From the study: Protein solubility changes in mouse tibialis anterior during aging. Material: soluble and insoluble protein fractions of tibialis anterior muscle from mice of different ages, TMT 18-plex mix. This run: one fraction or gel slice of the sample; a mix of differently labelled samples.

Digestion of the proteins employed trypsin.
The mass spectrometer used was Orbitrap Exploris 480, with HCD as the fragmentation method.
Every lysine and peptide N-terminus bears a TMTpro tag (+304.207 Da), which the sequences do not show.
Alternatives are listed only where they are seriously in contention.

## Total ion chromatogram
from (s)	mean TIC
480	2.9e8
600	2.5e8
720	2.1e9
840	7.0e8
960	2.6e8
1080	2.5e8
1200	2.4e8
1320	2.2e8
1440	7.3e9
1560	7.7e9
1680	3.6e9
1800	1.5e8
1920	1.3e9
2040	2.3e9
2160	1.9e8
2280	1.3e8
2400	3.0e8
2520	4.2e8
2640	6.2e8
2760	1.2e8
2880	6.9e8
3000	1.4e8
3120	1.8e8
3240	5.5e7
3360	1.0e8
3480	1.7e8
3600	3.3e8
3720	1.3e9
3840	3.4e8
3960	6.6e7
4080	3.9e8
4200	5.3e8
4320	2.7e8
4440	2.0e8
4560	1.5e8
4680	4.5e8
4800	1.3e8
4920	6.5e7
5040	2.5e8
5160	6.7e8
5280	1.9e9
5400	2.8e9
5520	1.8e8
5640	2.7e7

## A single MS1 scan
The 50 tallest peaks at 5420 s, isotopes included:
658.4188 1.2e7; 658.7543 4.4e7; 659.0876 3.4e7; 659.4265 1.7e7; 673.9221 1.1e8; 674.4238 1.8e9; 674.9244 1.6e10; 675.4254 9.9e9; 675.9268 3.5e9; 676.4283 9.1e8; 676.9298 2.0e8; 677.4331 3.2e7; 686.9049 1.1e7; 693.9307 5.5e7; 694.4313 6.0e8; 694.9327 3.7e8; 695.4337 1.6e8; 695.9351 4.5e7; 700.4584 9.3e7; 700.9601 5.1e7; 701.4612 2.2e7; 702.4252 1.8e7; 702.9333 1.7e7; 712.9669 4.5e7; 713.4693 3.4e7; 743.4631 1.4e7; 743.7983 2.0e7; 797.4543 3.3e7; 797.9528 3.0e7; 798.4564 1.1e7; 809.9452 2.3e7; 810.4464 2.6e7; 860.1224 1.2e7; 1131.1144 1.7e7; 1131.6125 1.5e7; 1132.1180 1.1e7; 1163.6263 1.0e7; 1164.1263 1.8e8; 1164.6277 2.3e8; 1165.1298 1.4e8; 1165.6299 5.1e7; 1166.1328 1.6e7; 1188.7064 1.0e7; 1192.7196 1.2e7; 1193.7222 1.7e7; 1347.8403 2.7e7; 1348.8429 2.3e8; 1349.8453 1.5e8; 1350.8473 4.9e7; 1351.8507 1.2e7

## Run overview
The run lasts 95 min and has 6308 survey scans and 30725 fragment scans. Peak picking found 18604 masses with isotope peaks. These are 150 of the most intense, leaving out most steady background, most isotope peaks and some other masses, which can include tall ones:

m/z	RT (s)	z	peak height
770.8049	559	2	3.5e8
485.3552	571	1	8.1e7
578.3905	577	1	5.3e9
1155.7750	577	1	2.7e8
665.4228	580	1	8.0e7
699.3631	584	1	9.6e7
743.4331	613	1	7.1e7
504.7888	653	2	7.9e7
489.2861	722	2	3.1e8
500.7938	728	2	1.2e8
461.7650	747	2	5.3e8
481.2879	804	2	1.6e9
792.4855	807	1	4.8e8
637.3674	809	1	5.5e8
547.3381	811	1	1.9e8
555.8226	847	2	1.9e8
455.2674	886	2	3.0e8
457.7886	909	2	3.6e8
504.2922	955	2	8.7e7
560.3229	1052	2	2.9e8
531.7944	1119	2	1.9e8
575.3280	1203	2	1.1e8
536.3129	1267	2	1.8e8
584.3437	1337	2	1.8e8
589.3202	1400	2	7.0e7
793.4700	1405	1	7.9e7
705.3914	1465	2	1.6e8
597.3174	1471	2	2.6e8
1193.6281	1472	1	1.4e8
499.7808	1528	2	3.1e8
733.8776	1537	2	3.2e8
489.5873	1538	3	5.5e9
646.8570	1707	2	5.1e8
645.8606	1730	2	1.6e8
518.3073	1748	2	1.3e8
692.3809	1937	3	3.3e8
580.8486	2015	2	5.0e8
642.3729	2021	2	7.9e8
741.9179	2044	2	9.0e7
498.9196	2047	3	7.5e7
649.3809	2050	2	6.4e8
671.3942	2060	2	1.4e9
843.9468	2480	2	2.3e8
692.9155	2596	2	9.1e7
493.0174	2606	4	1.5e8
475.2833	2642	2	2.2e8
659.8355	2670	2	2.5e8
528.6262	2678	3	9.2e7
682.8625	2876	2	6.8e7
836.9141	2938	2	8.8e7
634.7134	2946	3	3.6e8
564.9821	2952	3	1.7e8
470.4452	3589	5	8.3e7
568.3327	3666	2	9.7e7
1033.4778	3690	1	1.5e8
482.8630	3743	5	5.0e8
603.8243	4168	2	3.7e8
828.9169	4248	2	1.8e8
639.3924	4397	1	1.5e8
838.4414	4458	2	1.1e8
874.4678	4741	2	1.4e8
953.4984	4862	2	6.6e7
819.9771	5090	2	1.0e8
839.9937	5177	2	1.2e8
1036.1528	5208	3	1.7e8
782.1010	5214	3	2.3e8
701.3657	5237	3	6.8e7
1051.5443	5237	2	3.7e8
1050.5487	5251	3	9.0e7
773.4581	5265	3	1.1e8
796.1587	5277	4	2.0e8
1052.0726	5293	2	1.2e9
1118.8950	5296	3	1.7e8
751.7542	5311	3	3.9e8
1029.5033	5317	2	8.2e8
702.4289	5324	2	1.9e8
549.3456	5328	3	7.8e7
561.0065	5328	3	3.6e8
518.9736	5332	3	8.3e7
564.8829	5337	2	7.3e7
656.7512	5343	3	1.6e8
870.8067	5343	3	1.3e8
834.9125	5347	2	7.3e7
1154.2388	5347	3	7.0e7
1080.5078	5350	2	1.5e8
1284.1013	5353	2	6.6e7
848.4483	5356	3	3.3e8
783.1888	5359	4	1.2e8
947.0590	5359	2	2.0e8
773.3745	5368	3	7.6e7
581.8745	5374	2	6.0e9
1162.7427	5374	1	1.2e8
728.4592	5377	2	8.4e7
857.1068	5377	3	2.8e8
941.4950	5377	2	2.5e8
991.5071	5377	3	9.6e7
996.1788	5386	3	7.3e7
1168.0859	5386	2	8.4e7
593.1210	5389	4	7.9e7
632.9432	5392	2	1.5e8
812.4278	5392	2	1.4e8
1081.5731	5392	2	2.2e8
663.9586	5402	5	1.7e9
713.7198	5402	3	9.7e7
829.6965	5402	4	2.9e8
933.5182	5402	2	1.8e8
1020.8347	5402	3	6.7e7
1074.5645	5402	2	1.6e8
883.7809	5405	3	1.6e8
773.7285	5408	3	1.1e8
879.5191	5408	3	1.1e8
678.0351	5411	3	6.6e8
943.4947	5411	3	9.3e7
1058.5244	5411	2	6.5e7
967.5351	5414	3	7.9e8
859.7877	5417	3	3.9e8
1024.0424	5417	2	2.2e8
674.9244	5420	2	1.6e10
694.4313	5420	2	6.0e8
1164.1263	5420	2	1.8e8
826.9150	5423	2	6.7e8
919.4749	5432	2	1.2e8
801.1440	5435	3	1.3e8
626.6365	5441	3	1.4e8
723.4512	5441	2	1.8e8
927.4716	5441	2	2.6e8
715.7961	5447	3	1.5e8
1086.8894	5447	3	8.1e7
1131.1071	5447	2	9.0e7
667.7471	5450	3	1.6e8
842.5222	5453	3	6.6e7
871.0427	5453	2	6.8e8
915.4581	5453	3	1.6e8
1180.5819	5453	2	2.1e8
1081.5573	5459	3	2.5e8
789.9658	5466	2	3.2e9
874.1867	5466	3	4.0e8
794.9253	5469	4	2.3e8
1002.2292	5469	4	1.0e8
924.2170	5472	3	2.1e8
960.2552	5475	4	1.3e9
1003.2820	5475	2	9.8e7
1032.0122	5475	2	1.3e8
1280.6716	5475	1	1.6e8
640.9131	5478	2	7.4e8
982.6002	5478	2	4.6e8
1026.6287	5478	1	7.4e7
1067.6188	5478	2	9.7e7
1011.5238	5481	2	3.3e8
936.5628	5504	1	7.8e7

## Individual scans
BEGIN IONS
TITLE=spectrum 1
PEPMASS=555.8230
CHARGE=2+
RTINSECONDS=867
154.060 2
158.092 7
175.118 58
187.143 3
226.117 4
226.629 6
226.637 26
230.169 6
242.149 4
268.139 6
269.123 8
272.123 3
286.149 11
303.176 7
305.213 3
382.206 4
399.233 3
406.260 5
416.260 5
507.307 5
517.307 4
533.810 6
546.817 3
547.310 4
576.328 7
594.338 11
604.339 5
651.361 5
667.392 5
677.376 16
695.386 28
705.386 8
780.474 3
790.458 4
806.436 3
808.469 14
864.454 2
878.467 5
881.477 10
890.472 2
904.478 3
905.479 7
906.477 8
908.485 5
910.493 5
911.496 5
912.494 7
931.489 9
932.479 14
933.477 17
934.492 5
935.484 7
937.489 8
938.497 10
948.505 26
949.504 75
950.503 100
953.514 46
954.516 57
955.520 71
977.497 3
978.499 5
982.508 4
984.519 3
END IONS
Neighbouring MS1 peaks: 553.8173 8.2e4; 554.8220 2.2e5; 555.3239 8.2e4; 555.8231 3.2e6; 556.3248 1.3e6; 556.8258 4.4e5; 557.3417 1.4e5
Matched peaks: 175.118 is y1 +R; 303.176 is y2 +Q; 416.260 is y3 +L; 517.307 is y4 +T; 604.339 is y5 +S; 705.386 is y6 +T; 406.260 is b1 +T; 507.307 is b2 +T; 594.338 is b3 +S; 695.386 is b4 +T; 808.469 is b5 +L; 158.092 is y1-NH3; 286.149 is y2-NH3; 399.233 is y3-NH3; 576.328 is b3-H2O; 677.376 is b4-H2O; 790.458 is b5-H2O; 667.392 is a4; 780.474 is a5; 546.817 is parent-H2O(2+); 547.310 is parent-NH3(2+); 305.213 is intact tag
Top candidate: TTSTLQR - very strong

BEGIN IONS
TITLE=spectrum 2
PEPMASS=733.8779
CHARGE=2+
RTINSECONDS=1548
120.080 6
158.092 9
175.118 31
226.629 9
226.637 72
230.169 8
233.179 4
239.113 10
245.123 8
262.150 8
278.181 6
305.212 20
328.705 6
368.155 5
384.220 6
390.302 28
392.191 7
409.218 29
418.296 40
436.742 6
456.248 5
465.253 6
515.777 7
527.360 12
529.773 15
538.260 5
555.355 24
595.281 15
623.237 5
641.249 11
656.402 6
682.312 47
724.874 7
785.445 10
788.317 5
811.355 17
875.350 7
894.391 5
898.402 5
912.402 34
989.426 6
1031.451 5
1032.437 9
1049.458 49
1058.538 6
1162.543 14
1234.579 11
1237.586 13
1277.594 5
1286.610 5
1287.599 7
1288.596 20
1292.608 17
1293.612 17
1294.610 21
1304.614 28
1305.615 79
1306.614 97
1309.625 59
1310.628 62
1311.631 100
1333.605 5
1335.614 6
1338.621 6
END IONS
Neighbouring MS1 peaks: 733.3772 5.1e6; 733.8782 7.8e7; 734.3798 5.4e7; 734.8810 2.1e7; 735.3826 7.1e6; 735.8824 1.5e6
Matched peaks: 175.118 is y1 +R; 262.150 is y2 +S; 409.218 is y3 +F; 538.260 is y4 +E; 595.281 is y5 +G; 682.312 is y6 +S; 811.355 is y7 +E; 912.402 is y8 +T; 1049.458 is y9 +H; 418.296 is b1 +L; 555.355 is b2 +H; 656.402 is b3 +T; 785.445 is b4 +E; 436.742 is b5(2+) +S; 465.253 is b6(2+) +G; 1058.538 is b7 +E; 529.773 is b7(2+); 158.092 is y1-NH3; 245.123 is y2-NH3; 392.191 is y3-NH3; 894.391 is y8-H2O; 1031.451 is y9-H2O; 1032.437 is y9-NH3; 456.248 is b6-H2O(2+); 390.302 is a1; 527.360 is a2; 724.874 is parent-H2O(2+); 368.155 is internal HTE; 120.080 is F immonium; 305.212 is intact tag
Top candidate: LHTESGEFSR - very strong

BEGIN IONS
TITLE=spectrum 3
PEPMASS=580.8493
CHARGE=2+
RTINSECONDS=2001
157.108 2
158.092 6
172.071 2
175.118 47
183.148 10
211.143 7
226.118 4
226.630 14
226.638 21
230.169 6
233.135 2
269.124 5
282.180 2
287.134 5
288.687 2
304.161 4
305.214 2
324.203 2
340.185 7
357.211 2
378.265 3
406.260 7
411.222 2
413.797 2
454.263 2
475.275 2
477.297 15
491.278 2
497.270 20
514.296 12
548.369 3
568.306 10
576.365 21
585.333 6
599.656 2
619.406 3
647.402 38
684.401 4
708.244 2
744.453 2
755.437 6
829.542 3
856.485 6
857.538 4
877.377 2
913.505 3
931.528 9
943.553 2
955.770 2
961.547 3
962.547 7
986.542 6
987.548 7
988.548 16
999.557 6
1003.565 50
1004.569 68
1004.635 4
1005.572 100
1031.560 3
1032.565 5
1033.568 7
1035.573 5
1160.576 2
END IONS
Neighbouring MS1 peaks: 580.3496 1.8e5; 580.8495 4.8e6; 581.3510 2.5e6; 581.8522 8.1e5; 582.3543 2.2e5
Matched peaks: 175.118 is y1 +R; 304.161 is y2 +E; 514.296 is y4 +PI; 585.333 is y5 +A; 684.401 is y6 +V; 755.437 is y7 +A; 406.260 is b1 +T; 477.297 is b2 +A; 576.365 is b3 +V; 647.402 is b4 +A; 744.453 is b5 +P; 857.538 is b6 +I; 157.108 is y1-H2O; 158.092 is y1-NH3; 287.134 is y2-NH3; 497.270 is y4-NH3; 568.306 is y5-NH3; 378.265 is a1; 548.369 is a3; 619.406 is a4; 829.542 is a6; 282.180 is internal API; 340.185 is internal PIE; 411.222 is internal APIE; 305.214 is intact tag
Top candidate: TAVAPIER - very strong

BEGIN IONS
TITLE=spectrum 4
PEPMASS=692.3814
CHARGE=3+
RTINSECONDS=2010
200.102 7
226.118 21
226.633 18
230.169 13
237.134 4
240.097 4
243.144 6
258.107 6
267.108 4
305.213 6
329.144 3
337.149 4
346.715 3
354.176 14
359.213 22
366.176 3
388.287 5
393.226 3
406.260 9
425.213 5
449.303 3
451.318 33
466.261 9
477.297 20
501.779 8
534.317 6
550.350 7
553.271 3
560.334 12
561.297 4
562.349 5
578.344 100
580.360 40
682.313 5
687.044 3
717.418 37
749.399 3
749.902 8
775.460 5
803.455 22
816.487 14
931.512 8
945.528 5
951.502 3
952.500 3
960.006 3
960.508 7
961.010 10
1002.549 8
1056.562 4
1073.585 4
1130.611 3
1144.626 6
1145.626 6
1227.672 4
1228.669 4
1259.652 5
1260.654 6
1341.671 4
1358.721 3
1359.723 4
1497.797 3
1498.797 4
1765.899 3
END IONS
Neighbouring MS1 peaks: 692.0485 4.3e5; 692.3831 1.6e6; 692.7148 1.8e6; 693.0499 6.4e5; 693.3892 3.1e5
Matched peaks: 451.318 is y1 +K; 580.360 is y2 +E; 717.418 is y3 +H; 359.213 is y3(2+); 816.487 is y4 +V; 945.528 is y5 +E; 1073.585 is y6 +Q; 1144.626 is y7 +A; 1497.797 is y10 +PQQ; 749.399 is y10(2+); 406.260 is b1 +T; 477.297 is b2 +A; 578.344 is b3 +T; 803.455 is b5 +PQ; 931.512 is b6 +Q; 1002.549 is b7 +A; 1130.611 is b8 +Q; 1259.652 is b9 +E; 1358.721 is b10 +V; 562.349 is y2-H2O; 1056.562 is y6-NH3; 560.334 is b3-H2O; 449.303 is a2; 550.350 is a3; 775.460 is a5; 200.102 is internal QA; 226.118 is internal PQ; 237.134 is internal VH; 240.097 is internal QE-H2O; 258.107 is internal QE; 267.108 is internal HE; 329.144 is internal AQE; 354.176 is internal PQQ; 366.176 is internal EVH; 425.213 is internal PQQA; 553.271 is internal PQQAQ; 682.313 is internal PQQAQE; 305.213 is intact tag; 1145.626 is y7 iso1; 1260.654 is b9 iso1; 1359.723 is b10 iso1; 1498.797 is y10 iso1
Top candidate: TATPQQAQEVHEK - very strong

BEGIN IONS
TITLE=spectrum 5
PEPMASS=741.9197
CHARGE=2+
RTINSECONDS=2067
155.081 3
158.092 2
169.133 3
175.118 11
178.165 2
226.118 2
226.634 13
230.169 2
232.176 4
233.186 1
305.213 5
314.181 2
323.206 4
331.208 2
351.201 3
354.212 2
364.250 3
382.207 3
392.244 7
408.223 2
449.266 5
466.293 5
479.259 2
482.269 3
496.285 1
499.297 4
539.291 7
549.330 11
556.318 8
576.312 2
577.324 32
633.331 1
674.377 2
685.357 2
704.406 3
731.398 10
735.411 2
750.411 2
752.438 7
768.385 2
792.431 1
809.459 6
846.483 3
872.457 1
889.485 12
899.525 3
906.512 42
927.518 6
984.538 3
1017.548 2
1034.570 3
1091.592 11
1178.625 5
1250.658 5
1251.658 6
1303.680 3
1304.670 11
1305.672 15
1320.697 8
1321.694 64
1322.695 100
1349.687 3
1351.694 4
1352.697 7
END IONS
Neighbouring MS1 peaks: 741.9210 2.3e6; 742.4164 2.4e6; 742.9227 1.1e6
Matched peaks: 175.118 is y1 +R; 331.208 is y3 +GV; 499.297 is y5 +PA; 556.318 is y6 +G; 752.438 is y8 +PV; 809.459 is y9 +G; 906.512 is y10 +P; 1034.570 is y11 +Q; 1091.592 is y12 +G; 392.244 is b1 +S; 449.266 is b2 +G; 577.324 is b3 +Q; 674.377 is b4 +P; 731.398 is b5 +G; 927.518 is b7 +PV; 984.538 is b8 +G; 158.092 is y1-NH3; 314.181 is y3-NH3; 482.269 is y5-NH3; 539.291 is y6-NH3; 735.411 is y8-NH3; 792.431 is y9-NH3; 889.485 is y10-NH3; 1017.548 is y11-NH3; 364.250 is a1; 549.330 is a3; 899.525 is a7; 226.118 is internal GPA; 351.201 is internal PGPV; 408.223 is internal PGPVG; 479.259 is internal PVGPAG; 305.213 is intact tag
Top candidate: SGQPGPVGPAGVR - very strong

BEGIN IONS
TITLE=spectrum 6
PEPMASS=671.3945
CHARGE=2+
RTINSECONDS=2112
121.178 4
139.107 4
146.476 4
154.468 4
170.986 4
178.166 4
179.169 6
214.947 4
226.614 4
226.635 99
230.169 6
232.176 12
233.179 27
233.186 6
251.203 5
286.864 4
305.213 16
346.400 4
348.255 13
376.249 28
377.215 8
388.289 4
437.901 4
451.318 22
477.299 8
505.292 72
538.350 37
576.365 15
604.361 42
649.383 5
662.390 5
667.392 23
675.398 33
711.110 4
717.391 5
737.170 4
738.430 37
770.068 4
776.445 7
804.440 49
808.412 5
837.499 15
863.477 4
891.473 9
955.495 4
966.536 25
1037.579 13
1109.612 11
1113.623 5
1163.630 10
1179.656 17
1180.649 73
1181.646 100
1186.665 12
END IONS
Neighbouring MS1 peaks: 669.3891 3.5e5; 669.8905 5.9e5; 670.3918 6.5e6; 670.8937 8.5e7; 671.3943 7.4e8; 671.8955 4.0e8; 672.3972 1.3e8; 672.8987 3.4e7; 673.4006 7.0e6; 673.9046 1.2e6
Matched peaks: 451.318 is y1 +K; 538.350 is y2 +S; 667.392 is y3 +E; 738.430 is y4 +A; 837.499 is y5 +V; 966.536 is y6 +E; 376.249 is b1 +A; 505.292 is b2 +E; 604.361 is b3 +V; 675.398 is b4 +A; 804.440 is b5 +E; 891.473 is b6 +S; 649.383 is y3-H2O; 348.255 is a1; 477.299 is a2; 576.365 is a3; 776.445 is a5; 863.477 is a6; 662.390 is parent-H2O(2+); 305.213 is intact tag
Top candidate: AEVAESK - very strong

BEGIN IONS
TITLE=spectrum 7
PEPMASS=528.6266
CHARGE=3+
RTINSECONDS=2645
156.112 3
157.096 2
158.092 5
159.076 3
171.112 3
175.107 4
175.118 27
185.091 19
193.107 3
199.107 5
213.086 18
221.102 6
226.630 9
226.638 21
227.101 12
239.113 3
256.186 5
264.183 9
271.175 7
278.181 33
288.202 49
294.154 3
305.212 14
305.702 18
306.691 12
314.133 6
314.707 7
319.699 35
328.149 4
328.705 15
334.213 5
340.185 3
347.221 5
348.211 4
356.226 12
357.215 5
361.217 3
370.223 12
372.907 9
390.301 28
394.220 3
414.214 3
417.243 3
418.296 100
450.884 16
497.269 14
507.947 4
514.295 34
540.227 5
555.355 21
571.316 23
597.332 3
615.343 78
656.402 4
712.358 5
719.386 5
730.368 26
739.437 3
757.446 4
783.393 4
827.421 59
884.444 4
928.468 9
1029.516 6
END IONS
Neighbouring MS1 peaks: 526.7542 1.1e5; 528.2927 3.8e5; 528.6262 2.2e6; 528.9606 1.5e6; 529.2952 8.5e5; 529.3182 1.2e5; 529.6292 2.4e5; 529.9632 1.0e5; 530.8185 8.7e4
Matched peaks: 175.118 is y1 +R; 288.202 is y2 +I; 417.243 is y3 +E; 514.295 is y4 +P; 615.343 is y5 +T; 730.368 is y6 +D; 827.421 is y7 +P; 414.214 is y7(2+); 928.468 is y8 +T; 1029.516 is y9 +T; 418.296 is b1 +I; 555.355 is b2 +H; 278.181 is b2(2+); 656.402 is b3 +T; 328.705 is b3(2+); 757.446 is b4 +T; 158.092 is y1-NH3; 271.175 is y2-NH3; 497.269 is y4-NH3; 597.332 is y5-H2O; 712.358 is y6-H2O; 319.699 is b3-H2O(2+); 739.437 is b4-H2O; 370.223 is b4-H2O(2+); 390.301 is a1; 171.112 is internal TP-CO; 185.091 is internal PD-CO; 199.107 is internal TP; 213.086 is internal PD; 221.102 is internal HT-H2O; 227.101 is internal PE; 239.113 is internal HT; 314.133 is internal TPD; 328.149 is internal TPE; 340.185 is internal PEI; 540.227 is internal PDTPE; 305.212 is intact tag
Top candidate: IHTTPDTPEIR - very strong

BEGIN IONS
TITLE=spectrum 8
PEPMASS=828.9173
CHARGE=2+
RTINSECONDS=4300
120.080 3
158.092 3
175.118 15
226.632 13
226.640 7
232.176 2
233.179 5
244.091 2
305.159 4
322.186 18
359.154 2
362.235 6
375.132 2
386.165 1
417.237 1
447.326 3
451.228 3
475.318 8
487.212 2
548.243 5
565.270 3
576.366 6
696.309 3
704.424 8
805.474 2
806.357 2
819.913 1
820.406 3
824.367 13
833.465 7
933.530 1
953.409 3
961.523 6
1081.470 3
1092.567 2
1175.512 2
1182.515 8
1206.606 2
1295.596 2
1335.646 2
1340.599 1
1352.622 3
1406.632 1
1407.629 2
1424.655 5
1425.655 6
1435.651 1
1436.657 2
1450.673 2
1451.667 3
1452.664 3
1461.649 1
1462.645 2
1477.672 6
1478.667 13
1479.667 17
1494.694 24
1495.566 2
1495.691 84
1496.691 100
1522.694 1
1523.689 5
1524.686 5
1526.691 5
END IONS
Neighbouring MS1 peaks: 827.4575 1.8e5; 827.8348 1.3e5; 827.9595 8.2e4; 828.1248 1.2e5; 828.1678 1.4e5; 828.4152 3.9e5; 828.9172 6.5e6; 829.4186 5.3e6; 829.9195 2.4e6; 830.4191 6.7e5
Matched peaks: 175.118 is y1 +R; 322.186 is y2 +F; 451.228 is y3 +E; 565.270 is y4 +N; 696.309 is y5 +M; 824.367 is y6 +Q; 953.409 is y7 +E; 1081.470 is y8 +Q; 1182.515 is y9 +T; 1295.596 is y10 +I; 362.235 is b1 +G; 475.318 is b2 +I; 576.366 is b3 +T; 704.424 is b4 +Q; 833.465 is b5 +E; 961.523 is b6 +Q; 1092.567 is b7 +M; 1206.606 is b8 +N; 1335.646 is b9 +E; 158.092 is y1-NH3; 305.159 is y2-NH3; 548.243 is y4-NH3; 806.357 is y6-H2O; 447.326 is a2; 805.474 is a5; 933.530 is a6; 819.913 is parent-H2O(2+); 820.406 is parent-NH3(2+); 359.154 is internal TQE; 375.132 is internal MNE; 386.165 is internal QEQ; 487.212 is internal TQEQ; 120.080 is F immonium
Top candidate: GITQEQMNEFR - very strong

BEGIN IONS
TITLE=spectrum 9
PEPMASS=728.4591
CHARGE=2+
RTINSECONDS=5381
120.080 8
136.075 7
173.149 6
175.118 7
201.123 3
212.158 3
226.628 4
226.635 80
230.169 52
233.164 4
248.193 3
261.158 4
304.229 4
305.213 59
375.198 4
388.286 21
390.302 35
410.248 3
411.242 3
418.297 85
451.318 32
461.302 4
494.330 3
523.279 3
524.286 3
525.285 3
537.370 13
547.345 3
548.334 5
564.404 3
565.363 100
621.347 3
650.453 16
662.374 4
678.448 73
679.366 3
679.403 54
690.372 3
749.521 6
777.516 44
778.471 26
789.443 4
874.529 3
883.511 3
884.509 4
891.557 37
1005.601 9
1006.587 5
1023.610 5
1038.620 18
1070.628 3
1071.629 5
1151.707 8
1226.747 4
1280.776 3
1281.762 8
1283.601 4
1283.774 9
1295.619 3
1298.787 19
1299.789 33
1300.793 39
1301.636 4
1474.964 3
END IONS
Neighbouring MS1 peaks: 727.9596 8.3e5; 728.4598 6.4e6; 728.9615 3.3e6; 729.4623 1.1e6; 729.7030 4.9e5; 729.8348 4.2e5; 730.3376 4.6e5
Matched peaks: 451.318 is y1 +K; 679.403 is y3 +NN; 778.471 is y4 +V; 1038.620 is y6 +FL; 418.297 is b1 +L; 565.363 is b2 +F; 678.448 is b3 +L; 777.516 is b4 +V; 891.557 is b5 +N; 1005.601 is b6 +N; 547.345 is y2-H2O; 548.334 is y2-NH3; 662.374 is y3-NH3; 874.529 is b5-NH3; 390.302 is a1; 537.370 is a2; 650.453 is a3; 749.521 is a4; 233.164 is internal FL-CO; 261.158 is internal FL; 120.080 is F immonium; 305.213 is intact tag; 1006.587 is b6 iso1
Top candidate: LFLVNNK - very strong

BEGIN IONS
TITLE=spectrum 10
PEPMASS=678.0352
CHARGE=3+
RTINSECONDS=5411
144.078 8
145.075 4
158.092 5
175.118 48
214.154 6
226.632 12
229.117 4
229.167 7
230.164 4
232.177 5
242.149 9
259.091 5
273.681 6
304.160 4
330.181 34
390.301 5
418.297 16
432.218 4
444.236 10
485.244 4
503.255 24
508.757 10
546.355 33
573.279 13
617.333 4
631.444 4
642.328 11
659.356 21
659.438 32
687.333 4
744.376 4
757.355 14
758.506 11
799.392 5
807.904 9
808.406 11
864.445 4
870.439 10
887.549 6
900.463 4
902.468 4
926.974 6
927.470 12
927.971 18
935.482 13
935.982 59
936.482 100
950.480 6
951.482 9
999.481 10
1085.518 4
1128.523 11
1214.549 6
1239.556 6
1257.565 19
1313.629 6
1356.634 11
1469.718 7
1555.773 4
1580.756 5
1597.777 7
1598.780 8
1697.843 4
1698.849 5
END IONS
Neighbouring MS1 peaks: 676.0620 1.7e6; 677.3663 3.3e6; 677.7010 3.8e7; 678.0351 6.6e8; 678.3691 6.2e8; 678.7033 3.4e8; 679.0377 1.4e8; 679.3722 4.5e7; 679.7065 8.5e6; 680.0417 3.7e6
Matched peaks: 175.118 is y1 +R; 304.160 is y2 +E; 432.218 is y3 +Q; 503.255 is y4 +A; 659.356 is y5 +R; 330.181 is y5(2+); 444.236 is y7(2+) +LD; 508.757 is y8(2+) +E; 573.279 is y9(2+) +E; 687.333 is y11(2+) +VE; 807.904 is y13(2+) +QL; 418.297 is b1 +I; 546.355 is b2 +Q; 659.438 is b3 +L; 758.506 is b4 +V; 887.549 is b5 +E; 158.092 is y1-NH3; 485.244 is y4-H2O; 642.328 is y5-NH3; 757.355 is y6-NH3; 870.439 is y7-NH3; 999.481 is y8-NH3; 1128.523 is y9-NH3; 1257.565 is y10-NH3; 1356.634 is y11-NH3; 1469.718 is y12-NH3; 1597.777 is y13-NH3; 799.392 is y13-NH3(2+); 390.301 is a1; 631.444 is a3; 214.154 is internal QL-CO; 229.117 is internal VE; 242.149 is internal QL; 259.091 is internal EE; 808.406 is y13(2+) iso1; 1598.780 is y13-NH3 iso1
Top candidate: IQLVEEELDRAQER - very strong

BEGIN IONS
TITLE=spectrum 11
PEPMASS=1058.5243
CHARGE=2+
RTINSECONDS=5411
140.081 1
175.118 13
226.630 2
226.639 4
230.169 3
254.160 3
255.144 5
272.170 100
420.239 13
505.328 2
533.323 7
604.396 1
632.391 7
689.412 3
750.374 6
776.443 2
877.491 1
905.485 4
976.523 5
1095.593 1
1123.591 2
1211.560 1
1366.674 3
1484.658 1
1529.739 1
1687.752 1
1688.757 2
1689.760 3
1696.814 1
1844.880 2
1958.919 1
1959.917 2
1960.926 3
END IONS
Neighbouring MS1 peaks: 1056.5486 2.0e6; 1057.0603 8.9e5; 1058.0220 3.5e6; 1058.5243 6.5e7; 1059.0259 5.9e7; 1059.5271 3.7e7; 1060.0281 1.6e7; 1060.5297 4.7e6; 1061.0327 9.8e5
Matched peaks: 175.118 is y1 +R; 272.170 is y2 +P; 750.374 is y6; 1211.560 is y10; 1484.658 is y13 +GSE; 1696.814 is y15 +IV; 420.239 is b1 +D; 533.323 is b2 +I; 632.391 is b3 +V; 689.412 is b4 +G; 776.443 is b5 +S; 905.485 is b6 +E; 976.523 is b7 +A; 1123.591 is b8 +F; 1366.674 is b10 +QD; 1529.739 is b11 +Y; 1844.880 is b14 +VTD; 254.160 is y2-H2O; 255.144 is y2-NH3; 505.328 is a2; 604.396 is a3; 877.491 is a6; 1095.593 is a8
Top candidate: DIVGSEAFQDYVTDPR - very strong

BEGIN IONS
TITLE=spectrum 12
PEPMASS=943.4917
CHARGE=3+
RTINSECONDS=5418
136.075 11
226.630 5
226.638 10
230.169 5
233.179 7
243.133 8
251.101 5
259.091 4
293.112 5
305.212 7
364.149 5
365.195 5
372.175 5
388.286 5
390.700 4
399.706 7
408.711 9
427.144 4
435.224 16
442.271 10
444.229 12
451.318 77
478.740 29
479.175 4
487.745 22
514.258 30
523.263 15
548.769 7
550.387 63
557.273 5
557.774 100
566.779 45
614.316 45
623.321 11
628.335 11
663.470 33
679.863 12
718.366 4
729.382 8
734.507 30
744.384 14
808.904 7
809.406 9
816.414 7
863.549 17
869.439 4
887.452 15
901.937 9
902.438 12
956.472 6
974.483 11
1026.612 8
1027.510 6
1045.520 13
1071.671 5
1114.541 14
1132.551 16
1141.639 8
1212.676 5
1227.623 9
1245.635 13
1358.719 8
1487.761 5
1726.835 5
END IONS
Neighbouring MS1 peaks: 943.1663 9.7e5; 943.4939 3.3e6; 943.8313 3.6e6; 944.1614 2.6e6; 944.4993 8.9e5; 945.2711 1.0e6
Matched peaks: 451.318 is y1 +K; 550.387 is y2 +V; 663.470 is y3 +L; 734.507 is y4 +A; 863.549 is y5 +E; 1026.612 is y6 +Y; 1141.639 is y7 +D; 1212.676 is y8 +A; 442.271 is b1 +H; 628.335 is b3 +GE; 729.382 is b4 +T; 365.195 is b4(2+); 816.414 is b5 +S; 408.711 is b5(2+); 887.452 is b6 +A; 444.229 is b6(2+); 974.483 is b7 +S; 487.745 is b7(2+); 1045.520 is b8 +A; 523.263 is b8(2+); 1132.551 is b9 +S; 566.779 is b9(2+); 1245.635 is b10 +L; 623.321 is b10(2+); 1358.719 is b11 +L; 679.863 is b11(2+); 1487.761 is b12 +E; 744.384 is b12(2+); 808.904 is b13(2+) +E; 901.937 is b15(2+) +AD; 399.706 is b5-H2O(2+); 869.439 is b6-H2O; 435.224 is b6-H2O(2+); 956.472 is b7-H2O; 478.740 is b7-H2O(2+); 1027.510 is b8-H2O; 514.258 is b8-H2O(2+); 1114.541 is b9-H2O; 557.774 is b9-H2O(2+); 1227.623 is b10-H2O; 614.316 is b10-H2O(2+); 243.133 is internal LE; 259.091 is internal EE; 293.112 is internal YE; 364.149 is internal YEA; 372.175 is internal LEE; 479.175 is internal EADY; 136.075 is Y immonium; 305.212 is intact tag; 809.406 is b13(2+) iso1; 902.438 is b15(2+) iso1
Top candidate: HGETSASASLLEEADYEALVK - very strong

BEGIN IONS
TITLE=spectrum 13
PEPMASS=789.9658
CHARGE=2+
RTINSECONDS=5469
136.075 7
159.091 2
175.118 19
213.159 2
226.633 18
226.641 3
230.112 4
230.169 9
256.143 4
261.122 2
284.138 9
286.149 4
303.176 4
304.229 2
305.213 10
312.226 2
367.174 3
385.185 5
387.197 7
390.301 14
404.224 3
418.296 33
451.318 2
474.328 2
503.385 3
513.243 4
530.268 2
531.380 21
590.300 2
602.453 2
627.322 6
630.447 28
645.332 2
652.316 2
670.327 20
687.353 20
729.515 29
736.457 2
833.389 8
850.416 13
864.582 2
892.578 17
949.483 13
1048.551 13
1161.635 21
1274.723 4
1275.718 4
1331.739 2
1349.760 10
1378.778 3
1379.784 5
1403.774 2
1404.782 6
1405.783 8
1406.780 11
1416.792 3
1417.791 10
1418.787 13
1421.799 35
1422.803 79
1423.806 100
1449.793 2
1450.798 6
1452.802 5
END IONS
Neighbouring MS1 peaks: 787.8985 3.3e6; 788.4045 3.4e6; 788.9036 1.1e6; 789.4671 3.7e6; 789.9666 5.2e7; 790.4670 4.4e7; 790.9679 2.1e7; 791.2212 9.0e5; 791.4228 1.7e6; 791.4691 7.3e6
Matched peaks: 175.118 is y1 +R; 303.176 is y2 +Q; 404.224 is y3 +T; 590.300 is y4 +W; 687.353 is y5 +P; 850.416 is y6 +Y; 949.483 is y7 +V; 1048.551 is y8 +V; 1161.635 is y9 +L; 418.296 is b1 +L; 531.380 is b2 +L; 630.447 is b3 +V; 729.515 is b4 +V; 892.578 is b5 +Y; 286.149 is y2-NH3; 387.197 is y3-NH3; 670.327 is y5-NH3; 833.389 is y6-NH3; 390.301 is a1; 503.385 is a2; 602.453 is a3; 864.582 is a5; 213.159 is internal LV; 230.112 is internal TQ; 256.143 is internal PW-CO; 261.122 is internal YP; 284.138 is internal PW; 312.226 is internal LVV; 367.174 is internal PWT-H2O; 385.185 is internal PWT; 513.243 is internal PWTQ; 136.075 is Y immonium; 159.091 is W immonium; 305.213 is intact tag
Top candidate: LLVVYPWTQR - very strong

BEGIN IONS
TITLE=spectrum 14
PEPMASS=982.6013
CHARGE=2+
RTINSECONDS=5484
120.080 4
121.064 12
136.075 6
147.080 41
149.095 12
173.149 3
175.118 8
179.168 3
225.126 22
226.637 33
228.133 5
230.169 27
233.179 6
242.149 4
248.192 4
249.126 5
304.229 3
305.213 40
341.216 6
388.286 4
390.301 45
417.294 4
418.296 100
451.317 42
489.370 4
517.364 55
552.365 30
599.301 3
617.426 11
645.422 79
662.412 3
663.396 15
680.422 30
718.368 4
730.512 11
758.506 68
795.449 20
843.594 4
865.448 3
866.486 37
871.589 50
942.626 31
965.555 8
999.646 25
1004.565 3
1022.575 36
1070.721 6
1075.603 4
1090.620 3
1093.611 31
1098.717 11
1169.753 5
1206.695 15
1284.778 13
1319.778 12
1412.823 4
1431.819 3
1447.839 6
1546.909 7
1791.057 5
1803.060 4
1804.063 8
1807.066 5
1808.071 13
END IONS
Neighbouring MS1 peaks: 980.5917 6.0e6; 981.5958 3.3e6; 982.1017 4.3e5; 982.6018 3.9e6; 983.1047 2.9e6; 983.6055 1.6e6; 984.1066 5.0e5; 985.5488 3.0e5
Matched peaks: 451.317 is y1 +K; 552.365 is y2 +T; 680.422 is y3 +Q; 795.449 is y4 +D; 866.486 is y5 +A; 965.555 is y6 +V; 1022.575 is y7 +G; 1093.611 is y8 +A; 1206.695 is y9 +L; 1319.778 is y10 +L; 1447.839 is y11 +Q; 1546.909 is y12 +V; 418.296 is b1 +I; 517.364 is b2 +V; 645.422 is b3 +Q; 758.506 is b4 +L; 871.589 is b5 +L; 942.626 is b6 +A; 999.646 is b7 +G; 1098.717 is b8 +V; 1169.753 is b9 +A; 1284.778 is b10 +D; 662.412 is y3-H2O; 663.396 is y3-NH3; 1004.565 is y7-H2O; 1075.603 is y8-H2O; 390.301 is a1; 489.370 is a2; 617.426 is a3; 730.512 is a4; 843.594 is a5; 1070.721 is a8; 228.133 is internal VQ; 242.149 is internal QL; 341.216 is internal VQL; 305.213 is intact tag
Top candidate: IVQLLAGVADQTK - very strong

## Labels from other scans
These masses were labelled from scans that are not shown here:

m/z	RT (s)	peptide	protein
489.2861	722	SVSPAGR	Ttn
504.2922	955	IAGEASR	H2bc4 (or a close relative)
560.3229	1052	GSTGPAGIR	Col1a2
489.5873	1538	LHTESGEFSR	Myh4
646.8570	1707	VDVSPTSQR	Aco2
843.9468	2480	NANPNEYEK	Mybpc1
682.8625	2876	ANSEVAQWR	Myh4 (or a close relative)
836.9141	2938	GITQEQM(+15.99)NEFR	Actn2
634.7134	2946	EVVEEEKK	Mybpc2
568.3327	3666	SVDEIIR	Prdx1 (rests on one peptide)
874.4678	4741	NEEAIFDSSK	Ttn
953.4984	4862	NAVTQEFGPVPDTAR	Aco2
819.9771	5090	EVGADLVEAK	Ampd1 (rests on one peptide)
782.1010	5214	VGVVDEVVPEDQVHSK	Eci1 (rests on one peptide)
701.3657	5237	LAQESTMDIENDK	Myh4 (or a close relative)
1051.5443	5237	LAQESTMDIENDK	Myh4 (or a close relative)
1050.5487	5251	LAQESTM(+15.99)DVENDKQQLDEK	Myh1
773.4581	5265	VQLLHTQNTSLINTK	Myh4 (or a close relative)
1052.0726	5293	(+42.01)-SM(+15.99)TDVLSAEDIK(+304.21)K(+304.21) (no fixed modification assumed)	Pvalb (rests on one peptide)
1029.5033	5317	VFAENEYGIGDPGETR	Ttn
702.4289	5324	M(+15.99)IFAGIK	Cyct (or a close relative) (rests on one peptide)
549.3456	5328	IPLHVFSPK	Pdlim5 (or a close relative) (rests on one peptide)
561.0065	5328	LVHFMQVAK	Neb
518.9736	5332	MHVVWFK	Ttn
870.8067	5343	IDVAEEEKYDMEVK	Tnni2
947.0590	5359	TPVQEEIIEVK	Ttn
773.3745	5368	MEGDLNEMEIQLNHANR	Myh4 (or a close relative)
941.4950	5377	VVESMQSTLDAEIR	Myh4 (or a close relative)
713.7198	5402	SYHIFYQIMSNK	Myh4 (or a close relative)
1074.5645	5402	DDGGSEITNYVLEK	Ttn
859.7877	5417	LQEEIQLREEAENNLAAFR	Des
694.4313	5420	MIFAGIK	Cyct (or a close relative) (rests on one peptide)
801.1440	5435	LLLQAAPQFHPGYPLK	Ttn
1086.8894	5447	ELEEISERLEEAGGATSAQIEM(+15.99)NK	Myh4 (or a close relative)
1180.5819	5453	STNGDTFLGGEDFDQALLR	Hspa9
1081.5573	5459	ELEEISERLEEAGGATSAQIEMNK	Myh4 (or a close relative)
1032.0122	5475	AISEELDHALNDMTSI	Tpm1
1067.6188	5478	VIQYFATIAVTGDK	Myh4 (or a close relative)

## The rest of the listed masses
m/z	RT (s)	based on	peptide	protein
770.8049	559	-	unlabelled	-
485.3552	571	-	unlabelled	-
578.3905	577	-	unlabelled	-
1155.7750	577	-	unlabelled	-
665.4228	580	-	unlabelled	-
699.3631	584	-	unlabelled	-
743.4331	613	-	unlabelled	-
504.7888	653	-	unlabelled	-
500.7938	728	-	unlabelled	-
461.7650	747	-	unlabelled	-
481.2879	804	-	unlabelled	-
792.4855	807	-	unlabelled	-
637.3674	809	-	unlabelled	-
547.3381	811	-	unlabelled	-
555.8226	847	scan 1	TTSTLQR	Myom1
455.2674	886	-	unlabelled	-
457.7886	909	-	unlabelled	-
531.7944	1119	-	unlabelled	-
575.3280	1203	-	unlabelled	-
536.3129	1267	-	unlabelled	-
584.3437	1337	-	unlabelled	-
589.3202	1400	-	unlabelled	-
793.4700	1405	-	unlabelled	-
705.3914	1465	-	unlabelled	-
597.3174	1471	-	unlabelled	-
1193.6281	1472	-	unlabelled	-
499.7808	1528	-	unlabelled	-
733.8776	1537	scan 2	LHTESGEFSR	Myh4
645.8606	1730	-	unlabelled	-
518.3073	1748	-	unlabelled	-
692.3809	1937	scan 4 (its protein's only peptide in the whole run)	TATPQQAQEVHEK	Tpi1 (rests on one peptide)
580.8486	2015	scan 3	TAVAPIER	Slc25a4 (or a close relative)
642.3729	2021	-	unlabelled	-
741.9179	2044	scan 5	SGQPGPVGPAGVR	Col1a2
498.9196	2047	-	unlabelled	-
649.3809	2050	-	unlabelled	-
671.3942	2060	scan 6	AEVAESK	Tpm2
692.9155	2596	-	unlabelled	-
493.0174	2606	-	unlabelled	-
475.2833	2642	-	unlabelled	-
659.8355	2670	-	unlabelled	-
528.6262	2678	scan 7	IHTTPDTPEIR	Neb
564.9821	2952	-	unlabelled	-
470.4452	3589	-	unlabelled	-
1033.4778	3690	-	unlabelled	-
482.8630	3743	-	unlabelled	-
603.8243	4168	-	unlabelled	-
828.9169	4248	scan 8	GITQEQMNEFR	Actn2
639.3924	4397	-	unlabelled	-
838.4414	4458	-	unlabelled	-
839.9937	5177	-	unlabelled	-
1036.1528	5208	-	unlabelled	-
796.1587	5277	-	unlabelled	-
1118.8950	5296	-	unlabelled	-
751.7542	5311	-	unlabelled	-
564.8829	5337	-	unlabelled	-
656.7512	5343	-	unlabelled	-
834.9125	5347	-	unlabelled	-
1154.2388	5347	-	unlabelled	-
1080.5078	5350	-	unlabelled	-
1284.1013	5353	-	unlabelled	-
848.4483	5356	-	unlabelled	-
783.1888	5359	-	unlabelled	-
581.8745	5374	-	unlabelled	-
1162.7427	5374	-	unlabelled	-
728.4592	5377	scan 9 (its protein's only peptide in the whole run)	LFLVNNK	Ppp1r7 (rests on one peptide)
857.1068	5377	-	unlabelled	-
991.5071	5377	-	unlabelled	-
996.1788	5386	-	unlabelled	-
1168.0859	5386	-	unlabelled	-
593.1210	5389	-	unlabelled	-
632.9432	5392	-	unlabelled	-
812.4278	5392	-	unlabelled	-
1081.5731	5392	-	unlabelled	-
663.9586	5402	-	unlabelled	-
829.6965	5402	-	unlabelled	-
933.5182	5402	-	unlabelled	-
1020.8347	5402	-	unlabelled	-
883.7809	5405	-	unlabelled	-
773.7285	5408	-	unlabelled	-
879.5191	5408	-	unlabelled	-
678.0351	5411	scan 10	IQLVEEELDRAQER	Tpm1 (or a close relative)
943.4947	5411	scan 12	HGETSASASLLEEADYEALVK	Ttn
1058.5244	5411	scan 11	DIVGSEAFQDYVTDPR	Ryr1
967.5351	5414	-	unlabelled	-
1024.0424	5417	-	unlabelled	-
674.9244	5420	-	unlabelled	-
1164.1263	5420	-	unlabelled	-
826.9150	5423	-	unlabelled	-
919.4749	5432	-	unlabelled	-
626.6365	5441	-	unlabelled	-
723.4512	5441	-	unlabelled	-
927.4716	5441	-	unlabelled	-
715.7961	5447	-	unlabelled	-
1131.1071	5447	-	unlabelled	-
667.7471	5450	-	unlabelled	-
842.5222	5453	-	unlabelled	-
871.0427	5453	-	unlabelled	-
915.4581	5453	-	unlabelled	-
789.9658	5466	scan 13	LLVVYPWTQR	Hbb-bs (or a close relative)
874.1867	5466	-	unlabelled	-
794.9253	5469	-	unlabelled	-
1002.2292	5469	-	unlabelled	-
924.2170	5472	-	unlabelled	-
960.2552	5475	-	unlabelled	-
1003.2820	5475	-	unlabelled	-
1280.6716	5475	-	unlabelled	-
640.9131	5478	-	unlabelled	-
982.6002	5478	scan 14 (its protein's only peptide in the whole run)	IVQLLAGVADQTK	Slc25a12 (rests on one peptide)
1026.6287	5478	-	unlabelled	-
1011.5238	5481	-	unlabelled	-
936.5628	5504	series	likely an ethoxylated polymer, in a series with steps of C2H4O	-

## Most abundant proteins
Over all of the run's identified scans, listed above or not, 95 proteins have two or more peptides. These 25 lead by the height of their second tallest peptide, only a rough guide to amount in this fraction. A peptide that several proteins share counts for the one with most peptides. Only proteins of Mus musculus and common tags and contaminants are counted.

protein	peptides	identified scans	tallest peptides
ADP/ATP translocase 1 (Slc25a4, P48962) (or a close relative)	3	20	4.3e9 5.0e8 2.8e5
Titin (Ttn, A2ASS6)	58	254	8.2e8 3.1e8 2.0e8
Myosin-4 (Myh4, Q5SX39)	37	386	5.5e9 2.5e8 2.5e8
Tropomyosin alpha-1 chain (Tpm1, P58771)	8	32	6.6e8 1.3e8 1.1e8
Nebulin (Neb, A0A571BF58)	14	83	3.6e8 1.1e8 9.2e7
Collagen alpha-2(I) chain (Col1a2, Q01149)	5	25	2.9e8 9.0e7 3.3e7
Aconitate hydratase, mitochondrial (Aco2, Q99KI0)	3	27	5.1e8 6.6e7 2.1e6
Myosin-binding protein C, slow-type (Mybpc1, A0A571BEN1)	4	17	2.3e8 4.9e7 2.4e6
Alpha-actinin-2 (Actn2, Q9JI91)	4	46	1.8e8 4.5e7 4.1e7
Plectin (Plec, Q9QXS1)	8	44	5.1e7 3.4e7 2.5e7
Annexin A6 (Anxa6, P14824)	2	8	5.9e7 2.6e7
Cytochrome b-c1 complex subunit 2, mitochondrial (Uqcrc2, Q9DB77)	2	28	5.4e7 2.3e7
Myomesin-1 (Myom1, Q62234)	6	24	1.9e8 1.8e7 1.3e7
Glycogen debranching enzyme (Agl, F8VPN4)	2	18	7.9e7 1.7e7
Ryanodine receptor 1 (Ryr1, E9PZQ0)	4	8	6.5e7 1.6e7 5.8e5
Myotilin (Myot, Q9JIF9)	3	15	4.0e7 1.1e7 1.9e6
Beta-globin (Hbb-bs, A8DUK4)	2	2	3.2e9 7.2e6
Prolyl endopeptidase (Prep, Q9QUR6)	2	8	7.8e6 7.0e6
Actin, alpha skeletal muscle (Acta1, P68134)	11	46	9.2e6 6.7e6 5.5e6
Smoothelin-like protein 2 (Smtnl2, Q8CI12)	2	17	6.9e6 6.7e6
Dystrophin (Dmd, P11531)	4	19	6.9e6 5.9e6 1.0e6
Laminin subunit beta-2 (Lamb2, Q61292)	2	5	6.1e6 5.1e6
Fructose-bisphosphate aldolase A (Aldoa, P05064)	3	28	8.7e6 4.2e6 2.8e6
Proteasome subunit alpha type-7 (Psma7, Q9Z2U0)	2	4	1.5e7 4.2e6
Ubiquitin-conjugating enzyme E2 L3 (Ube2l3, P68037)	2	9	5.5e6 3.6e6